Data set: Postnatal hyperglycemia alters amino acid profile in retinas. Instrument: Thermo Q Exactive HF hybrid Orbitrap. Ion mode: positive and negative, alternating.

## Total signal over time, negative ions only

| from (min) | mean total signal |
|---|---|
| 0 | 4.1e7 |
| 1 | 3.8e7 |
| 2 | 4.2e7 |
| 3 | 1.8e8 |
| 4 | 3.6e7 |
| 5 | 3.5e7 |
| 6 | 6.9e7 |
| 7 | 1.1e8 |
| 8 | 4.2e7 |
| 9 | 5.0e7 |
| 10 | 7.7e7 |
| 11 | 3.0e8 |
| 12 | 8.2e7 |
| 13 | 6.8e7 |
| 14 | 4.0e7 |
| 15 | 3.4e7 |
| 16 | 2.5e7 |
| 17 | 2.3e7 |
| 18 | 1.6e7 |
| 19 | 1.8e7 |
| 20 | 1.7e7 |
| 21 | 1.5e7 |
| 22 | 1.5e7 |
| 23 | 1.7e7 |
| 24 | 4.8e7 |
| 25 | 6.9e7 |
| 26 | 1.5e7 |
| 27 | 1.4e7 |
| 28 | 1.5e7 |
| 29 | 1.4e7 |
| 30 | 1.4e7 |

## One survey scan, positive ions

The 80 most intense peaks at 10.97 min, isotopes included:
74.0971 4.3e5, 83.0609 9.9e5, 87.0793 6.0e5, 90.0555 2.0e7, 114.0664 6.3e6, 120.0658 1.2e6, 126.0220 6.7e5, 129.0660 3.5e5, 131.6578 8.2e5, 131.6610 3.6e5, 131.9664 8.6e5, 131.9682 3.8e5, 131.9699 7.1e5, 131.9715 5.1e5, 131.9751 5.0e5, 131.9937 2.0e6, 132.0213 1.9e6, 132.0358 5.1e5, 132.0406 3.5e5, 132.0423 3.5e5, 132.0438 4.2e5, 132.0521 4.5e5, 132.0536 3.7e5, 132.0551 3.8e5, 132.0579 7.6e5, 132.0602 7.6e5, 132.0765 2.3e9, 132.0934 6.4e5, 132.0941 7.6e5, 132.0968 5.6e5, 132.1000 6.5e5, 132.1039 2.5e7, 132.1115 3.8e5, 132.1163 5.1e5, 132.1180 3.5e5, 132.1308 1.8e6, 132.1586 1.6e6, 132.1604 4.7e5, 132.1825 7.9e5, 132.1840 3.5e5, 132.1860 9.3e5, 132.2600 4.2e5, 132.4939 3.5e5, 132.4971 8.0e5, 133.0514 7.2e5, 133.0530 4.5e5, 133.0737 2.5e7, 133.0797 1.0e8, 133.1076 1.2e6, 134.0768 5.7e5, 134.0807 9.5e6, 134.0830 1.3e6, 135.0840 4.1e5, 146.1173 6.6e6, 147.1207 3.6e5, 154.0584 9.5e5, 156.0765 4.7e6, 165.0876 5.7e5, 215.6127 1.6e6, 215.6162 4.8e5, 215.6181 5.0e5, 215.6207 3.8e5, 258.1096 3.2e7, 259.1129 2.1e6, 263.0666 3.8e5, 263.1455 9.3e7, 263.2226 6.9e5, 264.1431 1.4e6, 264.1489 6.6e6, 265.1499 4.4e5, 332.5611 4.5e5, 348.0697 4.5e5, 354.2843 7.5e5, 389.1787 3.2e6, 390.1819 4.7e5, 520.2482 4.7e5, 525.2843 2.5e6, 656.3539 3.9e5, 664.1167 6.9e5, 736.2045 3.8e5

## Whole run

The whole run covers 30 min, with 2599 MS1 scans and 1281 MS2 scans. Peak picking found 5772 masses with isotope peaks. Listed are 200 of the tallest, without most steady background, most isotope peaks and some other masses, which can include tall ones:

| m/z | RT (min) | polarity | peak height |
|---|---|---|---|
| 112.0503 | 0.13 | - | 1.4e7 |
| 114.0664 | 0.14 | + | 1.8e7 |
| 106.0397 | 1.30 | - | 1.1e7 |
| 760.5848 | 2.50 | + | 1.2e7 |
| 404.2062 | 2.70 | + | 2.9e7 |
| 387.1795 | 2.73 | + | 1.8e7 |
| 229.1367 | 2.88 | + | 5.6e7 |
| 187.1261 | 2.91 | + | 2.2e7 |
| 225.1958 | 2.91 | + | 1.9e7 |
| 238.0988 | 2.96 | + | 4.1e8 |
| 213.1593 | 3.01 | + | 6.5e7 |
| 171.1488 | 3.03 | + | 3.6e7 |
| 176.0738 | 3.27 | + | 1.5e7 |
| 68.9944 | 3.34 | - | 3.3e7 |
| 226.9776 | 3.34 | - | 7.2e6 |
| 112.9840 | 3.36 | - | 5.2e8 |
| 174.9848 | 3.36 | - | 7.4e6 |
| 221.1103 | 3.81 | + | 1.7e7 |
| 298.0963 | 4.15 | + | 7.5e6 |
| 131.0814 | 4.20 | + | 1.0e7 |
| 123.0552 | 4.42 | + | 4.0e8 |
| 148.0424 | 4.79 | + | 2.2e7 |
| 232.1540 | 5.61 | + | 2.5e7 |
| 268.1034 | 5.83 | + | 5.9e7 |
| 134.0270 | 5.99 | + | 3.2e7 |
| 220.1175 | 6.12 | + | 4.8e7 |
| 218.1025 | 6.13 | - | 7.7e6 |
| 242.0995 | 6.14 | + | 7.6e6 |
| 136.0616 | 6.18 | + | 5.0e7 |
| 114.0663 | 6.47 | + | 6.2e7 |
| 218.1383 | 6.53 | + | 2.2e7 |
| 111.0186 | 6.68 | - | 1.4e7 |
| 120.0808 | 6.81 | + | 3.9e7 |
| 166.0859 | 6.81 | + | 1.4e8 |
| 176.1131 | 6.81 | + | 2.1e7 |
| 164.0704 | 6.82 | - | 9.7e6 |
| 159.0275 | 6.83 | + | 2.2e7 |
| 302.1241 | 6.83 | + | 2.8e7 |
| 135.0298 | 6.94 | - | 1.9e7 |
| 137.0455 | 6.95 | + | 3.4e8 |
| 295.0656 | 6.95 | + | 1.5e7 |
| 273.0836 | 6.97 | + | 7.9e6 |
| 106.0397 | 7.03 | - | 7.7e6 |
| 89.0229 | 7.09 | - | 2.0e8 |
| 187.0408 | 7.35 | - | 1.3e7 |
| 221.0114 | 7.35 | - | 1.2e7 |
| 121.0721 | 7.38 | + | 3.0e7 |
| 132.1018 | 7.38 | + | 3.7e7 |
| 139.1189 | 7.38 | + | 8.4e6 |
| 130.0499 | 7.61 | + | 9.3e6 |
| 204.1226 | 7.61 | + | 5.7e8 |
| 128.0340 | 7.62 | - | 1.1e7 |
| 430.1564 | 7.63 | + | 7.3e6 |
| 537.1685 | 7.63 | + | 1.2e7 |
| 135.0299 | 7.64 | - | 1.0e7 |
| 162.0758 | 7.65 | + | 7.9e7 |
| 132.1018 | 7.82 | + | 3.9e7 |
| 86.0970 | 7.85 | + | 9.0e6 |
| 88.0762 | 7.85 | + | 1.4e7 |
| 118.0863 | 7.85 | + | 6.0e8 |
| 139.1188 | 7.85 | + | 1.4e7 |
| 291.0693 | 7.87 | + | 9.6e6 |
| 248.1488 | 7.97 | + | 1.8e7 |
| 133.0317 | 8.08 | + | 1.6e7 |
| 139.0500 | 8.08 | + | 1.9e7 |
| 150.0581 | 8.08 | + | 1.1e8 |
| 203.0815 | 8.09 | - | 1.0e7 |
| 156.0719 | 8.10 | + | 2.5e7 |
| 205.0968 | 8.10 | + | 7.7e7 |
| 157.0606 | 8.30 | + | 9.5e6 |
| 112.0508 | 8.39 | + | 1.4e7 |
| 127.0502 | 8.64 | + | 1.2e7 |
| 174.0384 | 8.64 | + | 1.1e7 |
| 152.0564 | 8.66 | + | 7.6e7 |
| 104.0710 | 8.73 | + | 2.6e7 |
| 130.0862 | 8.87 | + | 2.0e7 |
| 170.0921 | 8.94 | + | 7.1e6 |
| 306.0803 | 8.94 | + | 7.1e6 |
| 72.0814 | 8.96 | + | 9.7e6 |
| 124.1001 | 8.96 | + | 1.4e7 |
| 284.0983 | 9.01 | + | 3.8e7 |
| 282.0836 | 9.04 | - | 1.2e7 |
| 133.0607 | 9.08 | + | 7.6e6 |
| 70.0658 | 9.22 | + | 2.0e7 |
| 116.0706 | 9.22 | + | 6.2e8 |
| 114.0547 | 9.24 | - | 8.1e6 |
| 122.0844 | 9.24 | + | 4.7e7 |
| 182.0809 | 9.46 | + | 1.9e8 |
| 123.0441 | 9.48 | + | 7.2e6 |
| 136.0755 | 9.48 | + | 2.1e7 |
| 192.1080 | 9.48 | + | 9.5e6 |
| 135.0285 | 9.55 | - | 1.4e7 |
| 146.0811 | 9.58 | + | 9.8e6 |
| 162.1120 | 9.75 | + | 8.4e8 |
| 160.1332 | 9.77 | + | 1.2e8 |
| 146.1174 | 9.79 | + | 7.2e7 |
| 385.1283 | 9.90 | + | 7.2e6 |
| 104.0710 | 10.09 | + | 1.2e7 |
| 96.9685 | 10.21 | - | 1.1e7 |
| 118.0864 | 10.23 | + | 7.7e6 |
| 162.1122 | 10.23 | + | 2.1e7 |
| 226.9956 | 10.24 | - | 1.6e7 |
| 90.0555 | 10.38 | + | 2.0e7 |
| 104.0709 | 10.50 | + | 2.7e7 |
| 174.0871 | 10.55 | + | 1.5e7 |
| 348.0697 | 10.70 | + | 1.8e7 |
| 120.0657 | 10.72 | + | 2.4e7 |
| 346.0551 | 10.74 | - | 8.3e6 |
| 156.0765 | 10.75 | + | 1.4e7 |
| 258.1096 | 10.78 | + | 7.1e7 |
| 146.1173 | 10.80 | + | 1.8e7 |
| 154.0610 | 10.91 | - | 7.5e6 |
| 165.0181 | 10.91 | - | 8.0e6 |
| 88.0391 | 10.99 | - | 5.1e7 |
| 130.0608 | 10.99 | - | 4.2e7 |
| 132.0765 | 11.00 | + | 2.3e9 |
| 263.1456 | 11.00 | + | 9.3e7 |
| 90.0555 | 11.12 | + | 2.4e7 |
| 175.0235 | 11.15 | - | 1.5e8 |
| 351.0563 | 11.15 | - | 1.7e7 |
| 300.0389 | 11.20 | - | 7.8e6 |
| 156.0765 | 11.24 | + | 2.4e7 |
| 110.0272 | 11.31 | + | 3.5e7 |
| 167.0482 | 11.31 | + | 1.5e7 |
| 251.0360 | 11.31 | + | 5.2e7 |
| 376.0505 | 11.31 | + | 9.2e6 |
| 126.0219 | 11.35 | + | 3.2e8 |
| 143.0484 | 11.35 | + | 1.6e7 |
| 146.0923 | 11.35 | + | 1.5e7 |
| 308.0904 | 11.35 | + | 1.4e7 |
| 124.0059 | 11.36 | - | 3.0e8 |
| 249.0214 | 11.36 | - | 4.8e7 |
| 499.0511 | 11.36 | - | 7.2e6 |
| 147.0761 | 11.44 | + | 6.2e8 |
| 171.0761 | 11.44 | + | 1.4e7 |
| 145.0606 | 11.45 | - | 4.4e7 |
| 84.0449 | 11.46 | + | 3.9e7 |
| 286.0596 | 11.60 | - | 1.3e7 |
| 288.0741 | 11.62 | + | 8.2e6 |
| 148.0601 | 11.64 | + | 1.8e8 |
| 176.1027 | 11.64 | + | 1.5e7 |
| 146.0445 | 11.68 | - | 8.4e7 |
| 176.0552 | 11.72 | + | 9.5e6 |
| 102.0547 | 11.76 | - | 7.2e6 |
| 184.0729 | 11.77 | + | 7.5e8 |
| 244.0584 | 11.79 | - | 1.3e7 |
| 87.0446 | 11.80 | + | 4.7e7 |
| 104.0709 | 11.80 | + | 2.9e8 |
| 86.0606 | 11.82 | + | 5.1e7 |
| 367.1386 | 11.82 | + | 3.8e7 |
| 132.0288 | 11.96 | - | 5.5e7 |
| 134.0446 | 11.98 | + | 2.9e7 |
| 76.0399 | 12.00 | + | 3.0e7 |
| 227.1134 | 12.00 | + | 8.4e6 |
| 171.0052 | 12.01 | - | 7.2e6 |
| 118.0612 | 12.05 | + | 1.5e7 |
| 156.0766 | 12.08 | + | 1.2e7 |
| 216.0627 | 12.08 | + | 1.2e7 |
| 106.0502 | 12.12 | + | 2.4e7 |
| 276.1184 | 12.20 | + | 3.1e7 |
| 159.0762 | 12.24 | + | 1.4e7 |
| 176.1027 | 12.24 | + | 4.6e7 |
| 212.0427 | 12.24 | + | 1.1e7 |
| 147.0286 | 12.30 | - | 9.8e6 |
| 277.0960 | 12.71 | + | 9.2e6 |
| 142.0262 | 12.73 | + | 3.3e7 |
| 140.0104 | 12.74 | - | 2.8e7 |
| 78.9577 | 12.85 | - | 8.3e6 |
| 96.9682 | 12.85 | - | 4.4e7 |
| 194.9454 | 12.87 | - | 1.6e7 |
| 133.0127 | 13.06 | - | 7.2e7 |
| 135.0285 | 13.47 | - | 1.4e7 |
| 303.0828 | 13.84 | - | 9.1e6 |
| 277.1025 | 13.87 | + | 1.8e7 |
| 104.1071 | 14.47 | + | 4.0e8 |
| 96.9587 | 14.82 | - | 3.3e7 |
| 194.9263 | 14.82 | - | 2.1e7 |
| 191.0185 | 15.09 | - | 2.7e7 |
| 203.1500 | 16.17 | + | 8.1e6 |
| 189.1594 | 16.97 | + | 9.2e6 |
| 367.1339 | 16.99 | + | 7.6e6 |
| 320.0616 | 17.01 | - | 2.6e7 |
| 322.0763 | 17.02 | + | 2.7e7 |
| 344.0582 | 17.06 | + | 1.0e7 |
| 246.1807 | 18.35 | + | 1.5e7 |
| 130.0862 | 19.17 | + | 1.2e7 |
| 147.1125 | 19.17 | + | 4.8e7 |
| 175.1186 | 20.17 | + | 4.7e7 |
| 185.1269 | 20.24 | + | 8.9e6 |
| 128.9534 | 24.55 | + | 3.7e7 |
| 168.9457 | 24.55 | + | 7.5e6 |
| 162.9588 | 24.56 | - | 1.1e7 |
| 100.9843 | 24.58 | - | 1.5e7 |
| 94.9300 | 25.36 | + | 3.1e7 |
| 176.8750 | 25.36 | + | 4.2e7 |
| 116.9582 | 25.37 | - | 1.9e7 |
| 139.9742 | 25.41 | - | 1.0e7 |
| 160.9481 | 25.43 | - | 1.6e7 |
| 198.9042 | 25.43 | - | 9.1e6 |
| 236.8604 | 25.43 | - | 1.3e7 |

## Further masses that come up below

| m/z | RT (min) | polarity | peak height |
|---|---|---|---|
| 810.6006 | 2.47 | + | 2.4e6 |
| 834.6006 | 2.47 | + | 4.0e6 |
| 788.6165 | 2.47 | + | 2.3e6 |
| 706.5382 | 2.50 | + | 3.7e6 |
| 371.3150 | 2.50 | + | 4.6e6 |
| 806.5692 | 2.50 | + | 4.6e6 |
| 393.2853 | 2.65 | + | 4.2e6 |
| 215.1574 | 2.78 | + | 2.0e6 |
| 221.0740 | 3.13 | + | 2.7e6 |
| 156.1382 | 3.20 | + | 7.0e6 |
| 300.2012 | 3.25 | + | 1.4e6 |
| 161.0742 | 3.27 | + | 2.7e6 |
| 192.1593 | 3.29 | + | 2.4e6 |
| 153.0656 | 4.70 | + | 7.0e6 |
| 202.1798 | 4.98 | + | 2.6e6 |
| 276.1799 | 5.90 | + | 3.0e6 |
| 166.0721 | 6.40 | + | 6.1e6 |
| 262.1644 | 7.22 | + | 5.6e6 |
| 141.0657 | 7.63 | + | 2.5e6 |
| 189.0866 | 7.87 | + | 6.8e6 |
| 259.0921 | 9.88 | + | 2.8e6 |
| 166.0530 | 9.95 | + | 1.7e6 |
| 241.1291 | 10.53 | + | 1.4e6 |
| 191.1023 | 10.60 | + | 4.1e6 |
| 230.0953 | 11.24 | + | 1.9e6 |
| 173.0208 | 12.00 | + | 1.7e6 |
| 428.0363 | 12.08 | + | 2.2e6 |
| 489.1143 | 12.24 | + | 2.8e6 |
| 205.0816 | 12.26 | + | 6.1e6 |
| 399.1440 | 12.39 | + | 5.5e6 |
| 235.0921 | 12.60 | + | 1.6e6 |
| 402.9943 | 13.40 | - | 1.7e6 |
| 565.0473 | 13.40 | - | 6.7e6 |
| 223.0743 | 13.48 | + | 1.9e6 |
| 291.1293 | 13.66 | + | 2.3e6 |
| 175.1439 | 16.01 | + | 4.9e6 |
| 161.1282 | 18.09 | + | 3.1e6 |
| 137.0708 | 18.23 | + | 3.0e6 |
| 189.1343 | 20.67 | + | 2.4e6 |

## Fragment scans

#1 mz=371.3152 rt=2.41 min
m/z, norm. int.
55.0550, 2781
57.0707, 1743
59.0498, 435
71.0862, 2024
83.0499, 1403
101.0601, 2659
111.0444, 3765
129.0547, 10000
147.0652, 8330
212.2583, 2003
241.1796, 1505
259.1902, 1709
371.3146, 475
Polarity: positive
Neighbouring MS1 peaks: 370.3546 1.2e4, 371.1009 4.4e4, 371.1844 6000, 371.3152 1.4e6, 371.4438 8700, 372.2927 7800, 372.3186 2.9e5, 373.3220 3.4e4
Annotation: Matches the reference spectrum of Di(2-ethylhexyl) adipate. Formula C22H42O4, ion [M+H]+, structure CCCCC(CC)COC(=O)CCCCC(=O)OCC(CC)CCCC.
Peak formulas, by exact mass: 55.0550: C4H7+; 57.0707: C4H9+ (piece *CCCC); 59.0498: C3H7O+; 71.0862: C5H11+; 83.0499: C5H7O+; 101.0601: C5H9O2+; 111.0444: C6H7O2+; 129.0547: C6H9O3+; 147.0652: C6H11O4+; 241.1796: C14H25O3+ (piece *C(=O)CCCCC(=O)OCC(CC)CCCC); 259.1902: C14H27O4+ (piece *OC(=O)CCCCC(=O)OCC(CC)CCCC); 371.3146: C22H43O4+ precursor

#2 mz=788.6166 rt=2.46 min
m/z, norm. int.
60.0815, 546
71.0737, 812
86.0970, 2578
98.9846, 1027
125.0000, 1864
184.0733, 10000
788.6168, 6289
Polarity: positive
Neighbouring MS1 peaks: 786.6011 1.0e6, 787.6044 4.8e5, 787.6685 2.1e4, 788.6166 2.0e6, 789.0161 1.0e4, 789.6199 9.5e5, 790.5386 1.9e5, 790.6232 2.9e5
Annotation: phosphatidylcholine; PC 36:1; C44H86NO8P; [M+H]+. Sum composition; the individual chains are not resolved.
Peak formulas, by exact mass: 60.0815: C3H10N+; 86.0970: C5H12N+; 98.9846: H4O4P+; 125.0000: C2H6O4P+; 184.0733: C5H15NO4P+; 788.6168: C44H87NO8P+ precursor

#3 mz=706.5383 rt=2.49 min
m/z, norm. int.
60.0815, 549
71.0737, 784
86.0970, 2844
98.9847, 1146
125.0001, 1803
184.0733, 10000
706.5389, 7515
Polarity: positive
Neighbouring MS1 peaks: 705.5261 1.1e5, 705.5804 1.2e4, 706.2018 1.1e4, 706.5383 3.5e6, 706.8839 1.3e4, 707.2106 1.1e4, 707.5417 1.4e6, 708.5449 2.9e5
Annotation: Fragments are those of a phosphatidylcholine. Mass fits PC 30:0, C38H76NO8P, as [M+H]+.
Peak formulas, by exact mass: 60.0815: C3H10N+; 86.0970: C5H12N+; 98.9847: H4O4P+; 125.0001: C2H6O4P+; 184.0733: C5H15NO4P+; 706.5389: C38H77NO8P+ precursor

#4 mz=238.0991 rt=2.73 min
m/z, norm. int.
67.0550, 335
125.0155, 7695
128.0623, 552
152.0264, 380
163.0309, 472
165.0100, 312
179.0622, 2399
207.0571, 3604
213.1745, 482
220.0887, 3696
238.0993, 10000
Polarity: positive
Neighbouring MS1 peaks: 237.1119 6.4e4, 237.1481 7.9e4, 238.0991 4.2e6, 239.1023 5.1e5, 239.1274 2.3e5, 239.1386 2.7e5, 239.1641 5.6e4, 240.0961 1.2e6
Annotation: Ketamine, C13H16ClNO, [M+H]+, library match (level 2). SMILES CNC1(c2ccccc2Cl)CCCCC1=O. Class: Benzenoids > Benzene and substituted derivatives.
Peak formulas, by exact mass: 67.0550: C5H7+; 125.0155: C7H6Cl+ chlorobenzyl; 152.0264: C8H7ClN+ (loss of C5H10O); 163.0309: C10H8Cl+ (loss of C3H9NO); 165.0100: C9H6ClO+ (loss of C4H11N); 179.0622: C11H12Cl+ (loss of C2H5NO); 207.0571: C12H12ClO+ (loss of CH5N); 220.0887: C13H15ClN+ (loss of H2O); 238.0993: C13H17ClNO+ precursor

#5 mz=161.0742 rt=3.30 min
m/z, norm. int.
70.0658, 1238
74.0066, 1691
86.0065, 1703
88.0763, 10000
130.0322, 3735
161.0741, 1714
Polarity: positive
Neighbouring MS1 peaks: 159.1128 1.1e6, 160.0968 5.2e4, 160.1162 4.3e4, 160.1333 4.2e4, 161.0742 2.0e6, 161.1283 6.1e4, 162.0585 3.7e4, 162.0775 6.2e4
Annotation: [M+H]+ of C6H12N2OS, probably N-methylmorpholine-4-carbothioamide, CNC(=S)N1CCOCC1. (p = 0.71). Class: Oxazinanes.
Peak formulas, by exact mass: 70.0658: C4H8N+ (loss of C2H5NOS); 74.0066: C2H4NS+ (loss of C4H9NO); 86.0065: C3H4NS+ (loss of C3H9NO); 88.0763: C4H10NO+ (piece *N1CCOCC1); 130.0322: C5H8NOS+ (loss of CH5N); 161.0741: C6H13N2OS+ precursor
Ranked candidates for C6H12N2OS [M+H]+: N-methylmorpholine-4-carbothioamide, CNC(=S)N1CCOCC1 (0.71); other (0.29)

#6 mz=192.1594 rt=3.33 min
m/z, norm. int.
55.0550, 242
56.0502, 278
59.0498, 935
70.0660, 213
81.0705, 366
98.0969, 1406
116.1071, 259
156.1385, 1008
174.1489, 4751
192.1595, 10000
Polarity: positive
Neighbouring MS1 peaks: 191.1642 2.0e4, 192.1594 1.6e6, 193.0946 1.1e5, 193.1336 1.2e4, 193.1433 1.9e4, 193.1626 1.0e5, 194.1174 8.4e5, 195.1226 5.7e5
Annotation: Putatively Triisopropanolamine (C9H21NO3, [M+H]+): CC(O)CN(CC(C)O)CC(C)O.
Peak formulas, by exact mass: 59.0498: C3H7O+; 81.0705: C6H9+; 98.0969: C6H12N+; 116.1071: C6H14NO+ (loss of C3H8O2); 156.1385: C9H18NO+ (loss of 2 H2O); 174.1489: C9H20NO2+ (loss of H2O); 192.1595: C9H22NO3+ precursor

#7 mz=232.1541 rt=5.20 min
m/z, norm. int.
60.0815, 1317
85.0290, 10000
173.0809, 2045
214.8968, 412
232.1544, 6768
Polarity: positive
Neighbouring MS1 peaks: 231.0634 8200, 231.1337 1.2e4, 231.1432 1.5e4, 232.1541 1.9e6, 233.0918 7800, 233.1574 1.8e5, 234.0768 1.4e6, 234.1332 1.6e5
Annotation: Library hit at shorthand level: CAR 4:0 | C11H22NO4 | [M]+. The spectrum gives chain length, not branching or attachment site. Class: acylcarnitine.
Peak formulas, by exact mass: 60.0815: C3H10N+; 85.0290: C4H5O2+; 173.0809: C8H13O4+ (loss of C3H9N); 232.1544: C11H22NO4+ precursor

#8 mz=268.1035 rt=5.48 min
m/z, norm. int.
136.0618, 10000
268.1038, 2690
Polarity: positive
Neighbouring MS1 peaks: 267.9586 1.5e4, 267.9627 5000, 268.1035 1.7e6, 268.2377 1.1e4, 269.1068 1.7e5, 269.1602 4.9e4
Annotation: Likely Adenosine, Nc1ncnc2c1ncn2C1OC(CO)C(O)C1O or a close isomer (C10H13N5O4, [M+H]+). (p = 0.79).
Peak formulas, by exact mass: 136.0618: C5H6N5+; 268.1038: C10H14N5O4+ precursor
Ranked candidates for C10H13N5O4 [M+H]+: Adenosine, Nc1ncnc2c1ncn2C1OC(CO)C(O)C1O (0.45); other (0.55)

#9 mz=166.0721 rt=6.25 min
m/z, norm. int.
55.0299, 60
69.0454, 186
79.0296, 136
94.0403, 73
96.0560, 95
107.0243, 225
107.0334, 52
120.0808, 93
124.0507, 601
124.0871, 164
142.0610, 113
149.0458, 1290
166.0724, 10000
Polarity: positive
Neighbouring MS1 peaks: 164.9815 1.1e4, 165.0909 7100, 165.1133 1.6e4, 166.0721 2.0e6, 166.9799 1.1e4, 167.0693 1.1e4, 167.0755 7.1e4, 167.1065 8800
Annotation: 7-MeG, C6H7N5O, [M+H]+, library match (level 2). SMILES Oc1nc(=N)[nH]c2ncn(C)c12. Compound class: Organoheterocyclic compounds > Imidazopyrimidines.
Peak formulas, by exact mass: 55.0299: C2H3N2+; 69.0454: C3H5N2+ (loss of C3H3N3O); 79.0296: C4H3N2+ (loss of C2H5N3O); 94.0403: C4H4N3+ (loss of C2H4N2O); 96.0560: C4H6N3+ (loss of C2H2N2O); 107.0243: C5H3N2O+ (loss of CH5N3); 124.0507: C5H6N3O+ (loss of CH2N2); 149.0458: C6H5N4O+ (loss of NH3); 166.0724: C6H8N5O+ precursor

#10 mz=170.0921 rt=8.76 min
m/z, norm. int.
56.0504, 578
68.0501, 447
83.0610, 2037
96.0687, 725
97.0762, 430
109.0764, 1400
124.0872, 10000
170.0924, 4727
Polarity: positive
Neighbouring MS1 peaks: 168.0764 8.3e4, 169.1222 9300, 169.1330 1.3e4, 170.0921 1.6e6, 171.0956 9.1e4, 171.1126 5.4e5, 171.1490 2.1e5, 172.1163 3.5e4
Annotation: [M+H]+ of C7H11N3O2, probably 1-Methyl-L-histidine, Cn1cnc(CC(N)C(=O)O)c1. (p = 0.88). Class: Carboxylic acids and derivatives.
Peak formulas, by exact mass: 56.0504: C3H6N+; 68.0501: C4H6N+; 83.0610: C4H7N2+ (piece *c1cn(C)cn1); 97.0762: C5H9N2+ (piece *Cc1cn(C)cn1); 109.0764: C6H9N2+ (loss of CH3NO2); 124.0872: C6H10N3+ (loss of CH2O2); 170.0924: C7H12N3O2+ precursor
Ranked candidates for C7H11N3O2 [M+H]+: 1-Methyl-L-histidine, Cn1cnc(CC(N)C(=O)O)c1 (0.88); other (0.12)

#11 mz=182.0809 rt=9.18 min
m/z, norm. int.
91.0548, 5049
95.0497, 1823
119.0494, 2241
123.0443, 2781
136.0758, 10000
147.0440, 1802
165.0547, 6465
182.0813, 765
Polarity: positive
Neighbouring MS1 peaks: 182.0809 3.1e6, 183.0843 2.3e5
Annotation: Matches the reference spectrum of Tyrosine. Formula C9H11NO3, ion [M+H]+, structure NC(Cc1ccc(O)cc1)C(=O)O. (Organic acids and derivatives / Carboxylic acids and derivatives).
Peak formulas, by exact mass: 91.0548: C7H7+ (loss of C2H5NO3); 95.0497: C6H7O+ (loss of C3H5NO2); 119.0494: C8H7O+ (loss of CH5NO2); 123.0443: C7H7O2+ (loss of C2H5NO); 136.0758: C8H10NO+ (loss of CH2O2); 147.0440: C9H7O2+ (loss of H2O + NH3); 165.0547: C9H9O3+ (loss of NH3); 182.0813: C9H12NO3+ precursor

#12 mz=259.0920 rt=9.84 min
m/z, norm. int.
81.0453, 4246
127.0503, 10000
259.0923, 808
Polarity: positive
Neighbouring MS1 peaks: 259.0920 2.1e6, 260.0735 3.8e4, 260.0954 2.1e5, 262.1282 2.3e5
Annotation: Tentatively Imidazoleacetic acid riboside, O=C(O)Cc1cn(C2OC(CO)C(O)C2O)cn1 or a related isomer (C10H14N2O6, [M+H]+). (p = 0.51).
Peak formulas, by exact mass: 81.0453: C4H5N2+; 127.0503: C5H7N2O2+; 259.0923: C10H15N2O6+ precursor
Ranked candidates for C10H14N2O6 [M+H]+: Imidazoleacetic acid riboside, O=C(O)Cc1cn(C2OC(CO)C(O)C2O)cn1 (0.41); other (0.59)

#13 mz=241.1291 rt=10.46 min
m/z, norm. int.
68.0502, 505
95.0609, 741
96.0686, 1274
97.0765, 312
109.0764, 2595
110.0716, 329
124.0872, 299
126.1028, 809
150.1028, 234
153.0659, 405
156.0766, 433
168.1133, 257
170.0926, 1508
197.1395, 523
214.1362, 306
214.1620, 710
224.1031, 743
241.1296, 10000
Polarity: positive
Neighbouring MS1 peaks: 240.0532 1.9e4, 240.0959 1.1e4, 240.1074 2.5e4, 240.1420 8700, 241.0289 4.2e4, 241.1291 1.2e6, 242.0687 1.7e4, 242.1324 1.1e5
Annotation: Putatively Anserine (C10H16N4O3, [M+H]+): OC(CCN)=NC(Cc1cncn1C)C(=O)O. (Peptidomimetics).
Peak formulas, by exact mass: 68.0502: C4H6N+; 95.0609: C5H7N2+ (piece *Cc1cncn1C); 97.0765: C5H9N2+ (piece *Cc1cncn1C); 109.0764: C6H9N2+; 110.0716: C5H8N3+ histidine immonium; 124.0872: C6H10N3+; 126.1028: C6H12N3+; 150.1028: C8H12N3+ (loss of C2H5NO3); 153.0659: C7H9N2O2+ (piece *C(Cc1cncn1C)C(=O)O); 168.1133: C8H14N3O+ (loss of C2H3NO2); 170.0926: C7H12N3O2+ (loss of C3H5NO); 197.1395: C9H17N4O+ (loss of CO2); 224.1031: C10H14N3O3+ (loss of NH3); 241.1296: C10H17N4O3+ precursor

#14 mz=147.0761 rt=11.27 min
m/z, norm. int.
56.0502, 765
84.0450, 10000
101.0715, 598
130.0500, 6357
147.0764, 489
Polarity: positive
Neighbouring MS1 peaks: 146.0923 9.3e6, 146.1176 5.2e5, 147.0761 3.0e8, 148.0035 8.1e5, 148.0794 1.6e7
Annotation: Glutamine, C5H10N2O3, [M+H]+, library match (level 2). SMILES C(CC(N)C(=O)O)C(=N)O.
Peak formulas, by exact mass: 56.0502: C3H6N+ (loss of C2H5NO3); 84.0450: C4H6NO+ (loss of CH5NO2); 101.0715: C4H9N2O+ (loss of CH2O2); 130.0500: C5H8NO3+ (loss of NH3); 147.0764: C5H11N2O3+ precursor

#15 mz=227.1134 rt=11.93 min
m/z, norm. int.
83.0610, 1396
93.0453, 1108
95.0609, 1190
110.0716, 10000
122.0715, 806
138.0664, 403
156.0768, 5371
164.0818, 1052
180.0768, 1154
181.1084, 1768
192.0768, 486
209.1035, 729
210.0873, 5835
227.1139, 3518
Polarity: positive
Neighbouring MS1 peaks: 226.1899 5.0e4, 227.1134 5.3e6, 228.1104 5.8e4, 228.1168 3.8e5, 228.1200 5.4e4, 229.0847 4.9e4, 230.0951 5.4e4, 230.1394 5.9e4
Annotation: Putatively Carnosine (C9H14N4O3, [M+H]+): NCCC(O)=NC(Cc1cnc[nH]1)C(=O)O. (Organic acids and derivatives / Peptidomimetics).
Peak formulas, by exact mass: 83.0610: C4H7N2+ (piece *Cc1cnc[nH]1); 93.0453: C5H5N2+; 95.0609: C5H7N2+; 110.0716: C5H8N3+ histidine immonium; 122.0715: C6H8N3+; 138.0664: C6H8N3O+ (loss of C3H7NO2); 156.0768: C6H10N3O2+ (loss of C3H5NO); 164.0818: C8H10N3O+ (loss of CH5NO2); 180.0768: C8H10N3O2+ (loss of CH5NO); 181.1084: C8H13N4O+ (loss of CH2O2); 192.0768: C9H10N3O2+ (loss of H2O + NH3); 209.1035: C9H13N4O2+ (loss of H2O); 210.0873: C9H12N3O3+ (loss of NH3); 227.1139: C9H15N4O3+ precursor

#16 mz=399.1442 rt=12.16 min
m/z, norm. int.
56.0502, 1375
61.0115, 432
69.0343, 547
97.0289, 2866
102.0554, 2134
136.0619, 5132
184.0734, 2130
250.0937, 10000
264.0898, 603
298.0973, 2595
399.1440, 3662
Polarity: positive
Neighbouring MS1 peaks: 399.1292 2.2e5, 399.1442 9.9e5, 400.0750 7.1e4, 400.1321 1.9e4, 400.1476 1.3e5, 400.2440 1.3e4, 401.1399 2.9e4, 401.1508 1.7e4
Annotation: Level 2: S-adenosyl-L-methionine | C15H23N6O5S | [M]+ | C[S+](CCC(N)C(=O)O)CC1OC(n2cnc3c(N)ncnc32)C(O)C1O. Compound class: Nucleosides, nucleotides, and analogues / 5-deoxyribonucleosides.
Peak formulas, by exact mass: 56.0502: C3H6N+; 61.0115: C2H5S+; 69.0343: C4H5O+; 97.0289: C5H5O2+; 102.0554: C4H8NO2+ (piece *CCC(N)C(=O)O); 136.0619: C5H6N5+ protonated adenine; 250.0937: C10H12N5O3+ (piece *CC1OC(n2cnc3c(N)ncnc32)C(O)C1O); 264.0898: C10H18NO5S+; 298.0973: C11H16N5O3S+; 399.1440: C15H23N6O5S+ precursor

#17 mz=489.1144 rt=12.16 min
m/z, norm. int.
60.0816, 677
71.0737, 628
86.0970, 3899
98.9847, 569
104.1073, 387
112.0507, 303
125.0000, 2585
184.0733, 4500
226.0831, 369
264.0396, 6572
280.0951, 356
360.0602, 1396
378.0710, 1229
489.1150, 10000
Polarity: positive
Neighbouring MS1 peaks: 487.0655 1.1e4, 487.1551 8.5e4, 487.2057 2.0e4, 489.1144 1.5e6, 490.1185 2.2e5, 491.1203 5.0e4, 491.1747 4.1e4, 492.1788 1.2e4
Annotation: Citicoline, C14H27N4O11P2, [M]+, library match (level 2). SMILES C[N+](C)(C)CCOP(=O)(O)OP(=O)(O)OCC1OC(n2ccc(N)nc2=O)C(O)C1O. Class: Pyrimidine nucleotides.
Peak formulas, by exact mass: 60.0816: C3H10N+ protonated trimethylamine; 86.0970: C5H12N+; 104.1073: C5H14NO+ choline; 112.0507: C4H6N3O+ (piece *n1ccc(N)nc1=O); 125.0000: C2H6O4P+; 184.0733: C5H15NO4P+ phosphocholine head group; 226.0831: C9H12N3O4+ (piece *CC1OC(n2ccc(N)nc2=O)C(O)C1O); 264.0396: C5H16NO7P2+; 280.0951: C10H19NO6P+; 489.1150: C14H27N4O11P2+ precursor

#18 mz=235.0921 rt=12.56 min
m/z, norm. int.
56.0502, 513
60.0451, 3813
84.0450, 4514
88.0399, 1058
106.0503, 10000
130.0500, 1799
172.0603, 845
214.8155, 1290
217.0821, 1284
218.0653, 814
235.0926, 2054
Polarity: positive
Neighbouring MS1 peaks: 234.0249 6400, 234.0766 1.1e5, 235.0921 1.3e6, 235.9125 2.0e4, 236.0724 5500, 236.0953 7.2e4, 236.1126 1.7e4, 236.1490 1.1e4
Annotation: Tentatively H-glu-ser-oh, NC(CCC(=O)O)C(=O)NC(CO)C(=O)O or a related isomer (C8H14N2O6, [M+H]+). (p = 0.67). Class: Carboxylic acids and derivatives.
Peak formulas, by exact mass: 56.0502: C3H6N+; 60.0451: C2H6NO+; 84.0450: C4H6NO+; 88.0399: C3H6NO2+; 106.0503: C3H8NO3+; 130.0500: C5H8NO3+; 172.0603: C7H10NO4+ (loss of CH5NO2); 217.0821: C8H13N2O5+ (loss of H2O); 218.0653: C8H12NO6+ (loss of NH3); 235.0926: C8H15N2O6+ precursor

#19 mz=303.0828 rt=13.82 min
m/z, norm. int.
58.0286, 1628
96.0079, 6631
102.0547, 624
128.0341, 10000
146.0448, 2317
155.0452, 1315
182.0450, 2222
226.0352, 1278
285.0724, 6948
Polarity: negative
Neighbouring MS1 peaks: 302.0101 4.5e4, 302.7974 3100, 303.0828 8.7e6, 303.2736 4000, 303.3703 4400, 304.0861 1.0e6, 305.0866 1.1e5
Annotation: spaglumic acid, C11H16N2O8, [M-H]-, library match (level 2). SMILES CC(=O)NC(CC(=O)O)C(=O)NC(CCC(=O)O)C(=O)O.
Peak formulas, by exact mass: 226.0352: C9H8NO6- (loss of C2H7NO2); 285.0724: C11H13N2O7- (loss of H2O)

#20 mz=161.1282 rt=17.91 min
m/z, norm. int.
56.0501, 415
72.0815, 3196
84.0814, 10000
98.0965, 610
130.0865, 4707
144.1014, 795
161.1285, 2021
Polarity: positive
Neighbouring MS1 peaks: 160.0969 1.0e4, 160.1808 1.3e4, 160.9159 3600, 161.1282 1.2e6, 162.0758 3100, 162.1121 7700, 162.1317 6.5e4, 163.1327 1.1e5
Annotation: [M+H]+ of N-Methyllysine (C7H16N2O2); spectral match. CNCCCCC(N)C(=O)O. Class: Carboxylic acids and derivatives.
Peak formulas, by exact mass: 56.0501: C3H6N+; 84.0814: C5H10N+ (loss of C2H7NO2); 98.0965: C6H12N+ (loss of CH5NO2); 130.0865: C6H12NO2+ (loss of CH5N); 144.1014: C7H14NO2+ (loss of NH3); 161.1285: C7H17N2O2+ precursor

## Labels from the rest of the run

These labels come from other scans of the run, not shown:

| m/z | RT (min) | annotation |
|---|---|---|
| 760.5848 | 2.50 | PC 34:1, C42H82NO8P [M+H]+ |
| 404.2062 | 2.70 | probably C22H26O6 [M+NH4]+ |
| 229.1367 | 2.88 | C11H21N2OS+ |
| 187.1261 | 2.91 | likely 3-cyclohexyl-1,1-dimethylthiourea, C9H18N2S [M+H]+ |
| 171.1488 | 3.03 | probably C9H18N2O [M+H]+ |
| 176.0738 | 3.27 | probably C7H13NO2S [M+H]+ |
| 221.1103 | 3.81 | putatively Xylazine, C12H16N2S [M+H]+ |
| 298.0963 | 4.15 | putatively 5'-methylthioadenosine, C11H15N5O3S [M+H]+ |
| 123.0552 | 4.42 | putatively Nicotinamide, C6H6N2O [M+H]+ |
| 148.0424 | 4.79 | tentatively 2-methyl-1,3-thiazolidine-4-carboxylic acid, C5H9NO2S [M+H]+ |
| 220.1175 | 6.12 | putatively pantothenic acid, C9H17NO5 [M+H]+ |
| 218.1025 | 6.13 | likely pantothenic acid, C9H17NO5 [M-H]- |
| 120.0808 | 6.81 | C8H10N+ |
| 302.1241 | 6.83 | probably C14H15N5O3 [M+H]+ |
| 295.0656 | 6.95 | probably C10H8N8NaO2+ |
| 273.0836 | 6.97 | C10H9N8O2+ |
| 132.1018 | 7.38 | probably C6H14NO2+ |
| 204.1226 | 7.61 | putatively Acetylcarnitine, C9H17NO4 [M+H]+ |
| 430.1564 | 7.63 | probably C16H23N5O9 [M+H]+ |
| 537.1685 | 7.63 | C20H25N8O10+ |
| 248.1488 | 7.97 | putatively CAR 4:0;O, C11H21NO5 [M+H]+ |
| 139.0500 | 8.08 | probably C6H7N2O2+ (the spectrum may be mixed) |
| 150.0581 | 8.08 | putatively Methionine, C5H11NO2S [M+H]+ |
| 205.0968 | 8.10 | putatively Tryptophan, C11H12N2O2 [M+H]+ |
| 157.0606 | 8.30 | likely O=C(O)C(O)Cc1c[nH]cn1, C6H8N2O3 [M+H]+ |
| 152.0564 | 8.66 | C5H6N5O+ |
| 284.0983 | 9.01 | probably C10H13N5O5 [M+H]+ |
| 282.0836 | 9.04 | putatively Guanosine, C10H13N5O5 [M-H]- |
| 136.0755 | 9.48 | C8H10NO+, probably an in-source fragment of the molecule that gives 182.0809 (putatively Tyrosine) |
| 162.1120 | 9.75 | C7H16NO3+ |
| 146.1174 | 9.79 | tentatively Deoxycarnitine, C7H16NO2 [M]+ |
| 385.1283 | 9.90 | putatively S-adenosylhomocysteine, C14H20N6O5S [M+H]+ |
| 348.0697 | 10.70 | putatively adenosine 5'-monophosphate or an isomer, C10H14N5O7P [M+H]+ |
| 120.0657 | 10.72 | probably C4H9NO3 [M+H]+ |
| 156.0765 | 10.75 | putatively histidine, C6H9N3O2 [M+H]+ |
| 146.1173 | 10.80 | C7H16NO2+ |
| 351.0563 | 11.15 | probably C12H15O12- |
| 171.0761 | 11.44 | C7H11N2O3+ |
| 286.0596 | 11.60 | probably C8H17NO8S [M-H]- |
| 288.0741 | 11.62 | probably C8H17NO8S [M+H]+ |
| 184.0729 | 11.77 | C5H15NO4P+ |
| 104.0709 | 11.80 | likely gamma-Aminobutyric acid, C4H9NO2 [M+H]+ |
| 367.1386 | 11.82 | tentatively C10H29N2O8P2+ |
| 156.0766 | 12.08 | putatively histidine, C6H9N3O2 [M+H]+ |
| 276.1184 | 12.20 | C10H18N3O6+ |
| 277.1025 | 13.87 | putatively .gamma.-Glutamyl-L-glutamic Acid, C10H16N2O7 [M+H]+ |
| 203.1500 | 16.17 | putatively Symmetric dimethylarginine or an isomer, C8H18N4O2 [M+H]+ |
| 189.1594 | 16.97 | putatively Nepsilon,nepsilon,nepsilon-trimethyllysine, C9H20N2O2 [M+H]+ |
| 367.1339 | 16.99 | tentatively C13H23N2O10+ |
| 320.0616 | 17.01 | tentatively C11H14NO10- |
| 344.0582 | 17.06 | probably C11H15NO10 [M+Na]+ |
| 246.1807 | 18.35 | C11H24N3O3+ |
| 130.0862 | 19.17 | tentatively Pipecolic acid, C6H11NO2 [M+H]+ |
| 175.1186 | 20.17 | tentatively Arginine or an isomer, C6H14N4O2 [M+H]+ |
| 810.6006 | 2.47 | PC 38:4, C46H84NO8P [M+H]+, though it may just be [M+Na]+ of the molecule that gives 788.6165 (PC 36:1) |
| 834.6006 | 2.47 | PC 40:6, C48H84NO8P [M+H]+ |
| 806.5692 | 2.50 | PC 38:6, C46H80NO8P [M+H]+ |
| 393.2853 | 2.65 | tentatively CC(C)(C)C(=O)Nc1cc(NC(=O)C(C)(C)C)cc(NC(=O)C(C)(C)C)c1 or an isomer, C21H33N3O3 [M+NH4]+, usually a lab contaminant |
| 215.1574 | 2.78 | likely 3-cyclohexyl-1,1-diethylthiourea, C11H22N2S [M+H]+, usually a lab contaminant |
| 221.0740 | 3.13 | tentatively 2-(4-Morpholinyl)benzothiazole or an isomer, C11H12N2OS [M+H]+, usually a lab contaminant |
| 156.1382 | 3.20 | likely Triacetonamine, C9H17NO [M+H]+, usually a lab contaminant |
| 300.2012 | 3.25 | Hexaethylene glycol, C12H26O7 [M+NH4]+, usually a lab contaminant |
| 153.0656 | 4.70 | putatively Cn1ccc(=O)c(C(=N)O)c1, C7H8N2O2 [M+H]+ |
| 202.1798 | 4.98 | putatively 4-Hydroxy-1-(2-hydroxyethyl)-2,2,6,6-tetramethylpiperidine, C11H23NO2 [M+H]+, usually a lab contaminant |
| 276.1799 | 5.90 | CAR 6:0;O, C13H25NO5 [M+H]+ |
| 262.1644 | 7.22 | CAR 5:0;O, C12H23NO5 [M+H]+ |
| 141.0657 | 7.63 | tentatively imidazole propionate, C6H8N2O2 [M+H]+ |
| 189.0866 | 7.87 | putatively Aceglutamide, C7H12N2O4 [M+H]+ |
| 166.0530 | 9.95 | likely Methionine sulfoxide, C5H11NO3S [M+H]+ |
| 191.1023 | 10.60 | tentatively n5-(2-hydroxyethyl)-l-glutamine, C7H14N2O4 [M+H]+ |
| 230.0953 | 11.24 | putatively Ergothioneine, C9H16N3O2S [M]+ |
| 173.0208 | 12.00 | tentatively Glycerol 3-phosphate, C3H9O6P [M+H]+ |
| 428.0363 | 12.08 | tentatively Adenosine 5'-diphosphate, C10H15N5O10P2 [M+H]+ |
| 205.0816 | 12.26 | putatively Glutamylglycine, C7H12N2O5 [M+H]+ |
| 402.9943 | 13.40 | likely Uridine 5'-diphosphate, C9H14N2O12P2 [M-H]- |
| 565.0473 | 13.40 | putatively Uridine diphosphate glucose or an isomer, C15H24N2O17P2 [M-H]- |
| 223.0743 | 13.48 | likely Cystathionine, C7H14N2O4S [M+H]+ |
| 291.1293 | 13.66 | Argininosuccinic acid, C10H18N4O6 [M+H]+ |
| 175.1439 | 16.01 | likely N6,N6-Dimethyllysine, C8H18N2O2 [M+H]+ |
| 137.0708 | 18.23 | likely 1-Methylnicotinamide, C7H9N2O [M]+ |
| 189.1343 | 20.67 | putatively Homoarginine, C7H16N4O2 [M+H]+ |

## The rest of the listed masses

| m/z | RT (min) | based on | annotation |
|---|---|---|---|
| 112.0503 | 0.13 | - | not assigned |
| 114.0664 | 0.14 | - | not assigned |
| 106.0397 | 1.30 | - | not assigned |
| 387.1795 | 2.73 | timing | probably [M+H]+ of the molecule that gives 404.2062 (C22H26O6) |
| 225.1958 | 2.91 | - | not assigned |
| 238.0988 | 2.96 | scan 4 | putatively Ketamine, C13H16ClNO [M+H]+ |
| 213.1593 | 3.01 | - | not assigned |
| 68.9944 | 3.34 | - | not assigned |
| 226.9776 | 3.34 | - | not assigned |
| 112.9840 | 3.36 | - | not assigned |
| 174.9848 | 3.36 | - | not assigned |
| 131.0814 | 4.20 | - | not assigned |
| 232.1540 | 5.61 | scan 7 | putatively CAR 4:0, C11H22NO4 [M]+ |
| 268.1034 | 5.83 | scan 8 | likely Adenosine or an isomer, C10H13N5O4 [M+H]+ |
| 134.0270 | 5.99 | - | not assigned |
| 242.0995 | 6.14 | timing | probably [M+Na]+ of the molecule that gives 220.1175 (putatively pantothenic acid) |
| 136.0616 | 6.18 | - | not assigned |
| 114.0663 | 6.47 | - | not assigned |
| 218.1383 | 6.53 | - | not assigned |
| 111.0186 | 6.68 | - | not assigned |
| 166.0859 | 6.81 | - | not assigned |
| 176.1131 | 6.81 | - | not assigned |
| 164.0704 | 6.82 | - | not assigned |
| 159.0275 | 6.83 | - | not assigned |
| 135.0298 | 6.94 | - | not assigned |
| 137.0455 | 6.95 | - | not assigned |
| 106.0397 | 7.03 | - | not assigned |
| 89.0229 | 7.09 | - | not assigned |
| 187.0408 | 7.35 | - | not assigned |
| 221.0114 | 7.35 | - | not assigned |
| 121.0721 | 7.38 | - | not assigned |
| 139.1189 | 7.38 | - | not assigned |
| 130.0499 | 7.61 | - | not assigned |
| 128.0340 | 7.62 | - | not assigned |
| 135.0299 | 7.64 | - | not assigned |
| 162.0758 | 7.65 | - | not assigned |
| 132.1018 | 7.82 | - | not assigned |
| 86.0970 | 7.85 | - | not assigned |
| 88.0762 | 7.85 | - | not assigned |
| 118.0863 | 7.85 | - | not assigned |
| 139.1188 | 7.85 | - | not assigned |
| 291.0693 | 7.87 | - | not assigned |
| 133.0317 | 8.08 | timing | probably [M+H-NH3]+ of the molecule that gives 150.0581 (putatively Methionine) |
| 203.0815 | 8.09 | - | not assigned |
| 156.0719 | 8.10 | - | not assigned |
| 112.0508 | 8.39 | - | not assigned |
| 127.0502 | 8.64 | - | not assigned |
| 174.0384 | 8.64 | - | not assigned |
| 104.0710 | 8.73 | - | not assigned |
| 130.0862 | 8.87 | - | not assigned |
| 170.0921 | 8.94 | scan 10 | likely 1-Methyl-L-histidine, C7H11N3O2 [M+H]+ |
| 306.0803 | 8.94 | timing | probably [M+Na]+ of the molecule that gives 284.0983 (C10H13N5O5) |
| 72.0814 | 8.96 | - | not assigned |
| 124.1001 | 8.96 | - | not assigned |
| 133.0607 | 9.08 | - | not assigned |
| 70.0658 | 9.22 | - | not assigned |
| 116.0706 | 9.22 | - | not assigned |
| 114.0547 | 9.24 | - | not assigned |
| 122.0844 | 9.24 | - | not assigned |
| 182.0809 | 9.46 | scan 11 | putatively Tyrosine, C9H11NO3 [M+H]+ |
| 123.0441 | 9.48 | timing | probably an in-source fragment of the molecule that gives 182.0809 (putatively Tyrosine) |
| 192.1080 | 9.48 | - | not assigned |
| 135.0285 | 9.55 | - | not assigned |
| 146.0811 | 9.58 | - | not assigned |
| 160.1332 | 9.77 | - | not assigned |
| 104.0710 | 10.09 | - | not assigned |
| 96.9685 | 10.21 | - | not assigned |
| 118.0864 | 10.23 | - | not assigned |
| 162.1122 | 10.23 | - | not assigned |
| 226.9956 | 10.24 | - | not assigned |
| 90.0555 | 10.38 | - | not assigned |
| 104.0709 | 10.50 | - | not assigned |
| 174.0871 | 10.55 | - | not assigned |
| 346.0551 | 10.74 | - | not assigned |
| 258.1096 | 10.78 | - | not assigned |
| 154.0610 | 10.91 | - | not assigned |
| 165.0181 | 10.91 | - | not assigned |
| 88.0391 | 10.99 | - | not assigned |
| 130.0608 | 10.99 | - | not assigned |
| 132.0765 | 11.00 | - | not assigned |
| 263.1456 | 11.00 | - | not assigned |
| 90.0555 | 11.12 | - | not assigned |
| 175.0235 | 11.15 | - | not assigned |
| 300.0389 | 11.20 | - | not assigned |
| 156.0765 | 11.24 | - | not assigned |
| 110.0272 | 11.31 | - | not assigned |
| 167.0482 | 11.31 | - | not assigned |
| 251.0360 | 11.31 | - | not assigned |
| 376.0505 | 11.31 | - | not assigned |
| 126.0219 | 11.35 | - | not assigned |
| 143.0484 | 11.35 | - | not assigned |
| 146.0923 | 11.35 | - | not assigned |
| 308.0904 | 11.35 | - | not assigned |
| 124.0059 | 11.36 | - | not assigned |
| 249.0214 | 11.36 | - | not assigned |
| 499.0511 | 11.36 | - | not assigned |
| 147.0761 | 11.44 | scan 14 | putatively Glutamine, C5H10N2O3 [M+H]+ |
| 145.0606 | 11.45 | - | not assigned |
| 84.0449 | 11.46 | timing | probably an in-source fragment of the molecule that gives 147.0761 (putatively Glutamine) |
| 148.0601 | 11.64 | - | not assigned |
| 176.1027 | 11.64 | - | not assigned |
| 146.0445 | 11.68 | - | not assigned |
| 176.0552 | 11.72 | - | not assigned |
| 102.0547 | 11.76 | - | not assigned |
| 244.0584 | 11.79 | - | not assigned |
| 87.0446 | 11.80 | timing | probably [M+H-NH3]+ of the molecule that gives 104.0709 (likely gamma-Aminobutyric acid) |
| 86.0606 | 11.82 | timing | probably [M+H-H2O]+ of the molecule that gives 104.0709 (likely gamma-Aminobutyric acid) |
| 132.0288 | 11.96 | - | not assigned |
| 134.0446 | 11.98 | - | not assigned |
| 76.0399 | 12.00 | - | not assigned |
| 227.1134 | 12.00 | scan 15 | putatively Carnosine, C9H14N4O3 [M+H]+ |
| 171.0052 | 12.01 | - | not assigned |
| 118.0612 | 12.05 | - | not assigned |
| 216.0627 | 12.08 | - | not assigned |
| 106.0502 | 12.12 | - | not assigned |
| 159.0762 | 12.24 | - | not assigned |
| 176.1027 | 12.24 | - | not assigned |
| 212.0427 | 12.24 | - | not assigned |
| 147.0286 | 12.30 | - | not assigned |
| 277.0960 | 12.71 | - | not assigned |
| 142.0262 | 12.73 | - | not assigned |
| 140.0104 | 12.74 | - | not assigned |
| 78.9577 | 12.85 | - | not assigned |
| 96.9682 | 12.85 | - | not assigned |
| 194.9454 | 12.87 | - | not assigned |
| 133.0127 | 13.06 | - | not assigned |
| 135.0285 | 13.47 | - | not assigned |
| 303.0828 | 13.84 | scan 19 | putatively spaglumic acid, C11H16N2O8 [M-H]- |
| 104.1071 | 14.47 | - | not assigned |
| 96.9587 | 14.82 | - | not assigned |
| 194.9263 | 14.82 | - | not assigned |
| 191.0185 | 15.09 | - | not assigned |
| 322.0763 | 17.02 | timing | probably [M+H]+ of the molecule that gives 344.0582 (C11H15NO10) |
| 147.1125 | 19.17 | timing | probably [M+NH4]+ of the molecule that gives 130.0862 (tentatively Pipecolic acid) |
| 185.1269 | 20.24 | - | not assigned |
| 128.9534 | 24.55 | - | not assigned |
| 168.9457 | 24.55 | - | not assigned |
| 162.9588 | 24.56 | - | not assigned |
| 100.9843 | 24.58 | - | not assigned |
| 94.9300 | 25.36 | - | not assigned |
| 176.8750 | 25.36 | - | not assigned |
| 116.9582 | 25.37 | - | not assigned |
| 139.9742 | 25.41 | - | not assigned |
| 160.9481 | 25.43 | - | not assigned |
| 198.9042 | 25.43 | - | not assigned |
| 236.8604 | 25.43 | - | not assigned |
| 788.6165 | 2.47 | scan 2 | PC 36:1, C44H86NO8P [M+H]+ |
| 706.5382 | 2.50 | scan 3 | PC 30:0, C38H76NO8P [M+H]+ |
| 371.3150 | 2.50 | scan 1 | putatively Di(2-ethylhexyl) adipate, C22H42O4 [M+H]+, usually a lab contaminant |
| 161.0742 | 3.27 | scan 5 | likely N-methylmorpholine-4-carbothioamide, C6H12N2OS [M+H]+ |
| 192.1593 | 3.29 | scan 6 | putatively Triisopropanolamine, C9H21NO3 [M+H]+, usually a lab contaminant |
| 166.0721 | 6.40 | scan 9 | putatively 7-MeG, C6H7N5O [M+H]+ |
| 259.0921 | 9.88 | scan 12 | tentatively Imidazoleacetic acid riboside or an isomer, C10H14N2O6 [M+H]+ |
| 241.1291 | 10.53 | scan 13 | putatively Anserine, C10H16N4O3 [M+H]+ |
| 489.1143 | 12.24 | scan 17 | putatively Citicoline, C14H27N4O11P2 [M]+ |
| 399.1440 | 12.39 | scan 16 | putatively S-adenosyl-L-methionine, C15H23N6O5S [M]+ |
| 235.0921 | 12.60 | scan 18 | tentatively H-glu-ser-oh or an isomer, C8H14N2O6 [M+H]+ |
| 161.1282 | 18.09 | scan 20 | putatively N-Methyllysine, C7H16N2O2 [M+H]+ |

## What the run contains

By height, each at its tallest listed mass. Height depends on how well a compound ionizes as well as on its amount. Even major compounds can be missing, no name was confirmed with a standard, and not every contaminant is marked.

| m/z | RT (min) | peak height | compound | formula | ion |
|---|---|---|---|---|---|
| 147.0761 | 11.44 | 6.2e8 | putatively Glutamine | C5H10N2O3 | [M+H]+ |
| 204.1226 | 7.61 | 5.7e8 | putatively Acetylcarnitine | C9H17NO4 | [M+H]+ |
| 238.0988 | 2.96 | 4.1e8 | putatively Ketamine | C13H16ClNO | [M+H]+ |
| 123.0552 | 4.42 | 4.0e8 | putatively Nicotinamide | C6H6N2O | [M+H]+ |
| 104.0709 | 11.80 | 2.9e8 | likely gamma-Aminobutyric acid | C4H9NO2 | [M+H]+ |
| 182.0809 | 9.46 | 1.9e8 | putatively Tyrosine | C9H11NO3 | [M+H]+ |
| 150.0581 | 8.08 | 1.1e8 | putatively Methionine | C5H11NO2S | [M+H]+ |
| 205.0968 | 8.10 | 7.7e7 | putatively Tryptophan | C11H12N2O2 | [M+H]+ |
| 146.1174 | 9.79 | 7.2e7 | tentatively Deoxycarnitine | C7H16NO2 | [M]+ |
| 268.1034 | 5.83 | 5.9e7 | likely Adenosine or an isomer | C10H13N5O4 | [M+H]+ |
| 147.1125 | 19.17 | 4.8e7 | tentatively Pipecolic acid | C6H11NO2 | probably [M+NH4]+ |
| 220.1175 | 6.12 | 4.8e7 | putatively pantothenic acid | C9H17NO5 | [M+H]+ |
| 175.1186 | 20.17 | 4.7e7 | tentatively Arginine or an isomer | C6H14N4O2 | [M+H]+ |
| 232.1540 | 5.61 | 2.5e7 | putatively CAR 4:0 | C11H22NO4 | [M]+ |
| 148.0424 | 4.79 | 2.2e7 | tentatively 2-methyl-1,3-thiazolidine-4-carboxylic acid | C5H9NO2S | [M+H]+ |
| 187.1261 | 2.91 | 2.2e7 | likely 3-cyclohexyl-1,1-dimethylthiourea | C9H18N2S | [M+H]+ |
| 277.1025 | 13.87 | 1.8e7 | putatively .gamma.-Glutamyl-L-glutamic Acid | C10H16N2O7 | [M+H]+ |
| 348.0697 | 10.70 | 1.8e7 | putatively adenosine 5'-monophosphate or an isomer | C10H14N5O7P | [M+H]+ |
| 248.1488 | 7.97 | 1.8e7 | putatively CAR 4:0;O | C11H21NO5 | [M+H]+ |
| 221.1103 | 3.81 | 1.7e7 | putatively Xylazine | C12H16N2S | [M+H]+ |
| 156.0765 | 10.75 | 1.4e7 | putatively histidine | C6H9N3O2 | [M+H]+ |
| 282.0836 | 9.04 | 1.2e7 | putatively Guanosine | C10H13N5O5 | [M-H]- |
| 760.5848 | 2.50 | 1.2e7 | PC 34:1 | C42H82NO8P | [M+H]+ |
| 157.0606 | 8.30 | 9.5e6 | likely O=C(O)C(O)Cc1c[nH]cn1 | C6H8N2O3 | [M+H]+ |
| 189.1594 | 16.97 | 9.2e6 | putatively Nepsilon,nepsilon,nepsilon-trimethyllysine | C9H20N2O2 | [M+H]+ |
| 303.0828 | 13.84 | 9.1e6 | putatively spaglumic acid | C11H16N2O8 | [M-H]- |
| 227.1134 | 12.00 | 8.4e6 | putatively Carnosine | C9H14N4O3 | [M+H]+ |
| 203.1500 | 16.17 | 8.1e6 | putatively Symmetric dimethylarginine or an isomer | C8H18N4O2 | [M+H]+ |
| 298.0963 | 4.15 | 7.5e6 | putatively 5'-methylthioadenosine | C11H15N5O3S | [M+H]+ |
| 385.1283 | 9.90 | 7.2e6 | putatively S-adenosylhomocysteine | C14H20N6O5S | [M+H]+ |
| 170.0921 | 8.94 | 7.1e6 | likely 1-Methyl-L-histidine | C7H11N3O2 | [M+H]+ |
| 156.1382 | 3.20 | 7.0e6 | likely Triacetonamine, usually a lab contaminant | C9H17NO | [M+H]+ |
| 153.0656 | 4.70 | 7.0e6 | putatively Cn1ccc(=O)c(C(=N)O)c1 | C7H8N2O2 | [M+H]+ |
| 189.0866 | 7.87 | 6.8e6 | putatively Aceglutamide | C7H12N2O4 | [M+H]+ |
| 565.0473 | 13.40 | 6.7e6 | putatively Uridine diphosphate glucose or an isomer | C15H24N2O17P2 | [M-H]- |
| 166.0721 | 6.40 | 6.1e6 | putatively 7-MeG | C6H7N5O | [M+H]+ |
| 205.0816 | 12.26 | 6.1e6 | putatively Glutamylglycine | C7H12N2O5 | [M+H]+ |
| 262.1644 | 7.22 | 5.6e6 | CAR 5:0;O | C12H23NO5 | [M+H]+ |
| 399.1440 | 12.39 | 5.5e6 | putatively S-adenosyl-L-methionine | C15H23N6O5S | [M]+ |
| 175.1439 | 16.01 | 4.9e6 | likely N6,N6-Dimethyllysine | C8H18N2O2 | [M+H]+ |
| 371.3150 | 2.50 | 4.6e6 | putatively Di(2-ethylhexyl) adipate, usually a lab contaminant | C22H42O4 | [M+H]+ |
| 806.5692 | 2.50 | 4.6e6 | PC 38:6 | C46H80NO8P | [M+H]+ |
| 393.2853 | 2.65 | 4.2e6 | tentatively CC(C)(C)C(=O)Nc1cc(NC(=O)C(C)(C)C)cc(NC(=O)C(C)(C)C)c1 or an isomer, usually a lab contaminant | C21H33N3O3 | [M+NH4]+ |
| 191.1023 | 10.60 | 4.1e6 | tentatively n5-(2-hydroxyethyl)-l-glutamine | C7H14N2O4 | [M+H]+ |
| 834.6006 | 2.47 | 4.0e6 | PC 40:6 | C48H84NO8P | [M+H]+ |
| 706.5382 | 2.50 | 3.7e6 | PC 30:0 | C38H76NO8P | [M+H]+ |
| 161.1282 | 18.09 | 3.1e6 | putatively N-Methyllysine | C7H16N2O2 | [M+H]+ |
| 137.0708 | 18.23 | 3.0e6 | likely 1-Methylnicotinamide | C7H9N2O | [M]+ |
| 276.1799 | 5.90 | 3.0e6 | CAR 6:0;O | C13H25NO5 | [M+H]+ |
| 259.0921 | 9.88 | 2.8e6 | tentatively Imidazoleacetic acid riboside or an isomer | C10H14N2O6 | [M+H]+ |
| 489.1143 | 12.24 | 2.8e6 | putatively Citicoline | C14H27N4O11P2 | [M]+ |
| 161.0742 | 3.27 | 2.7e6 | likely N-methylmorpholine-4-carbothioamide | C6H12N2OS | [M+H]+ |
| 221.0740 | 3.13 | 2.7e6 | tentatively 2-(4-Morpholinyl)benzothiazole or an isomer, usually a lab contaminant | C11H12N2OS | [M+H]+ |
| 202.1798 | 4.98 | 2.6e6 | putatively 4-Hydroxy-1-(2-hydroxyethyl)-2,2,6,6-tetramethylpiperidine, usually a lab contaminant | C11H23NO2 | [M+H]+ |
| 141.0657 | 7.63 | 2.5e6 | tentatively imidazole propionate | C6H8N2O2 | [M+H]+ |
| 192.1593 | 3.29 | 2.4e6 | putatively Triisopropanolamine, usually a lab contaminant | C9H21NO3 | [M+H]+ |
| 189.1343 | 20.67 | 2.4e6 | putatively Homoarginine | C7H16N4O2 | [M+H]+ |
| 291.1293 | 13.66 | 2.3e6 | Argininosuccinic acid | C10H18N4O6 | [M+H]+ |
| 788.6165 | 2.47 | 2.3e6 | PC 36:1 | C44H86NO8P | [M+H]+ |
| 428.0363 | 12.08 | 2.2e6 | tentatively Adenosine 5'-diphosphate | C10H15N5O10P2 | [M+H]+ |
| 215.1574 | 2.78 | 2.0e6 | likely 3-cyclohexyl-1,1-diethylthiourea, usually a lab contaminant | C11H22N2S | [M+H]+ |
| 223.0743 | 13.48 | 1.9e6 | likely Cystathionine | C7H14N2O4S | [M+H]+ |
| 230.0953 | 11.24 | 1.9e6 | putatively Ergothioneine | C9H16N3O2S | [M]+ |
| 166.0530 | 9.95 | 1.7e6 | likely Methionine sulfoxide | C5H11NO3S | [M+H]+ |
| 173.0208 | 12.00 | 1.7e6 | tentatively Glycerol 3-phosphate | C3H9O6P | [M+H]+ |
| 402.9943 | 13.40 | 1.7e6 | likely Uridine 5'-diphosphate | C9H14N2O12P2 | [M-H]- |
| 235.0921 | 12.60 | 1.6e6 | tentatively H-glu-ser-oh or an isomer | C8H14N2O6 | [M+H]+ |
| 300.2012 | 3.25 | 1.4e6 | Hexaethylene glycol, usually a lab contaminant | C12H26O7 | [M+NH4]+ |
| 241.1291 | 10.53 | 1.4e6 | putatively Anserine | C10H16N4O3 | [M+H]+ |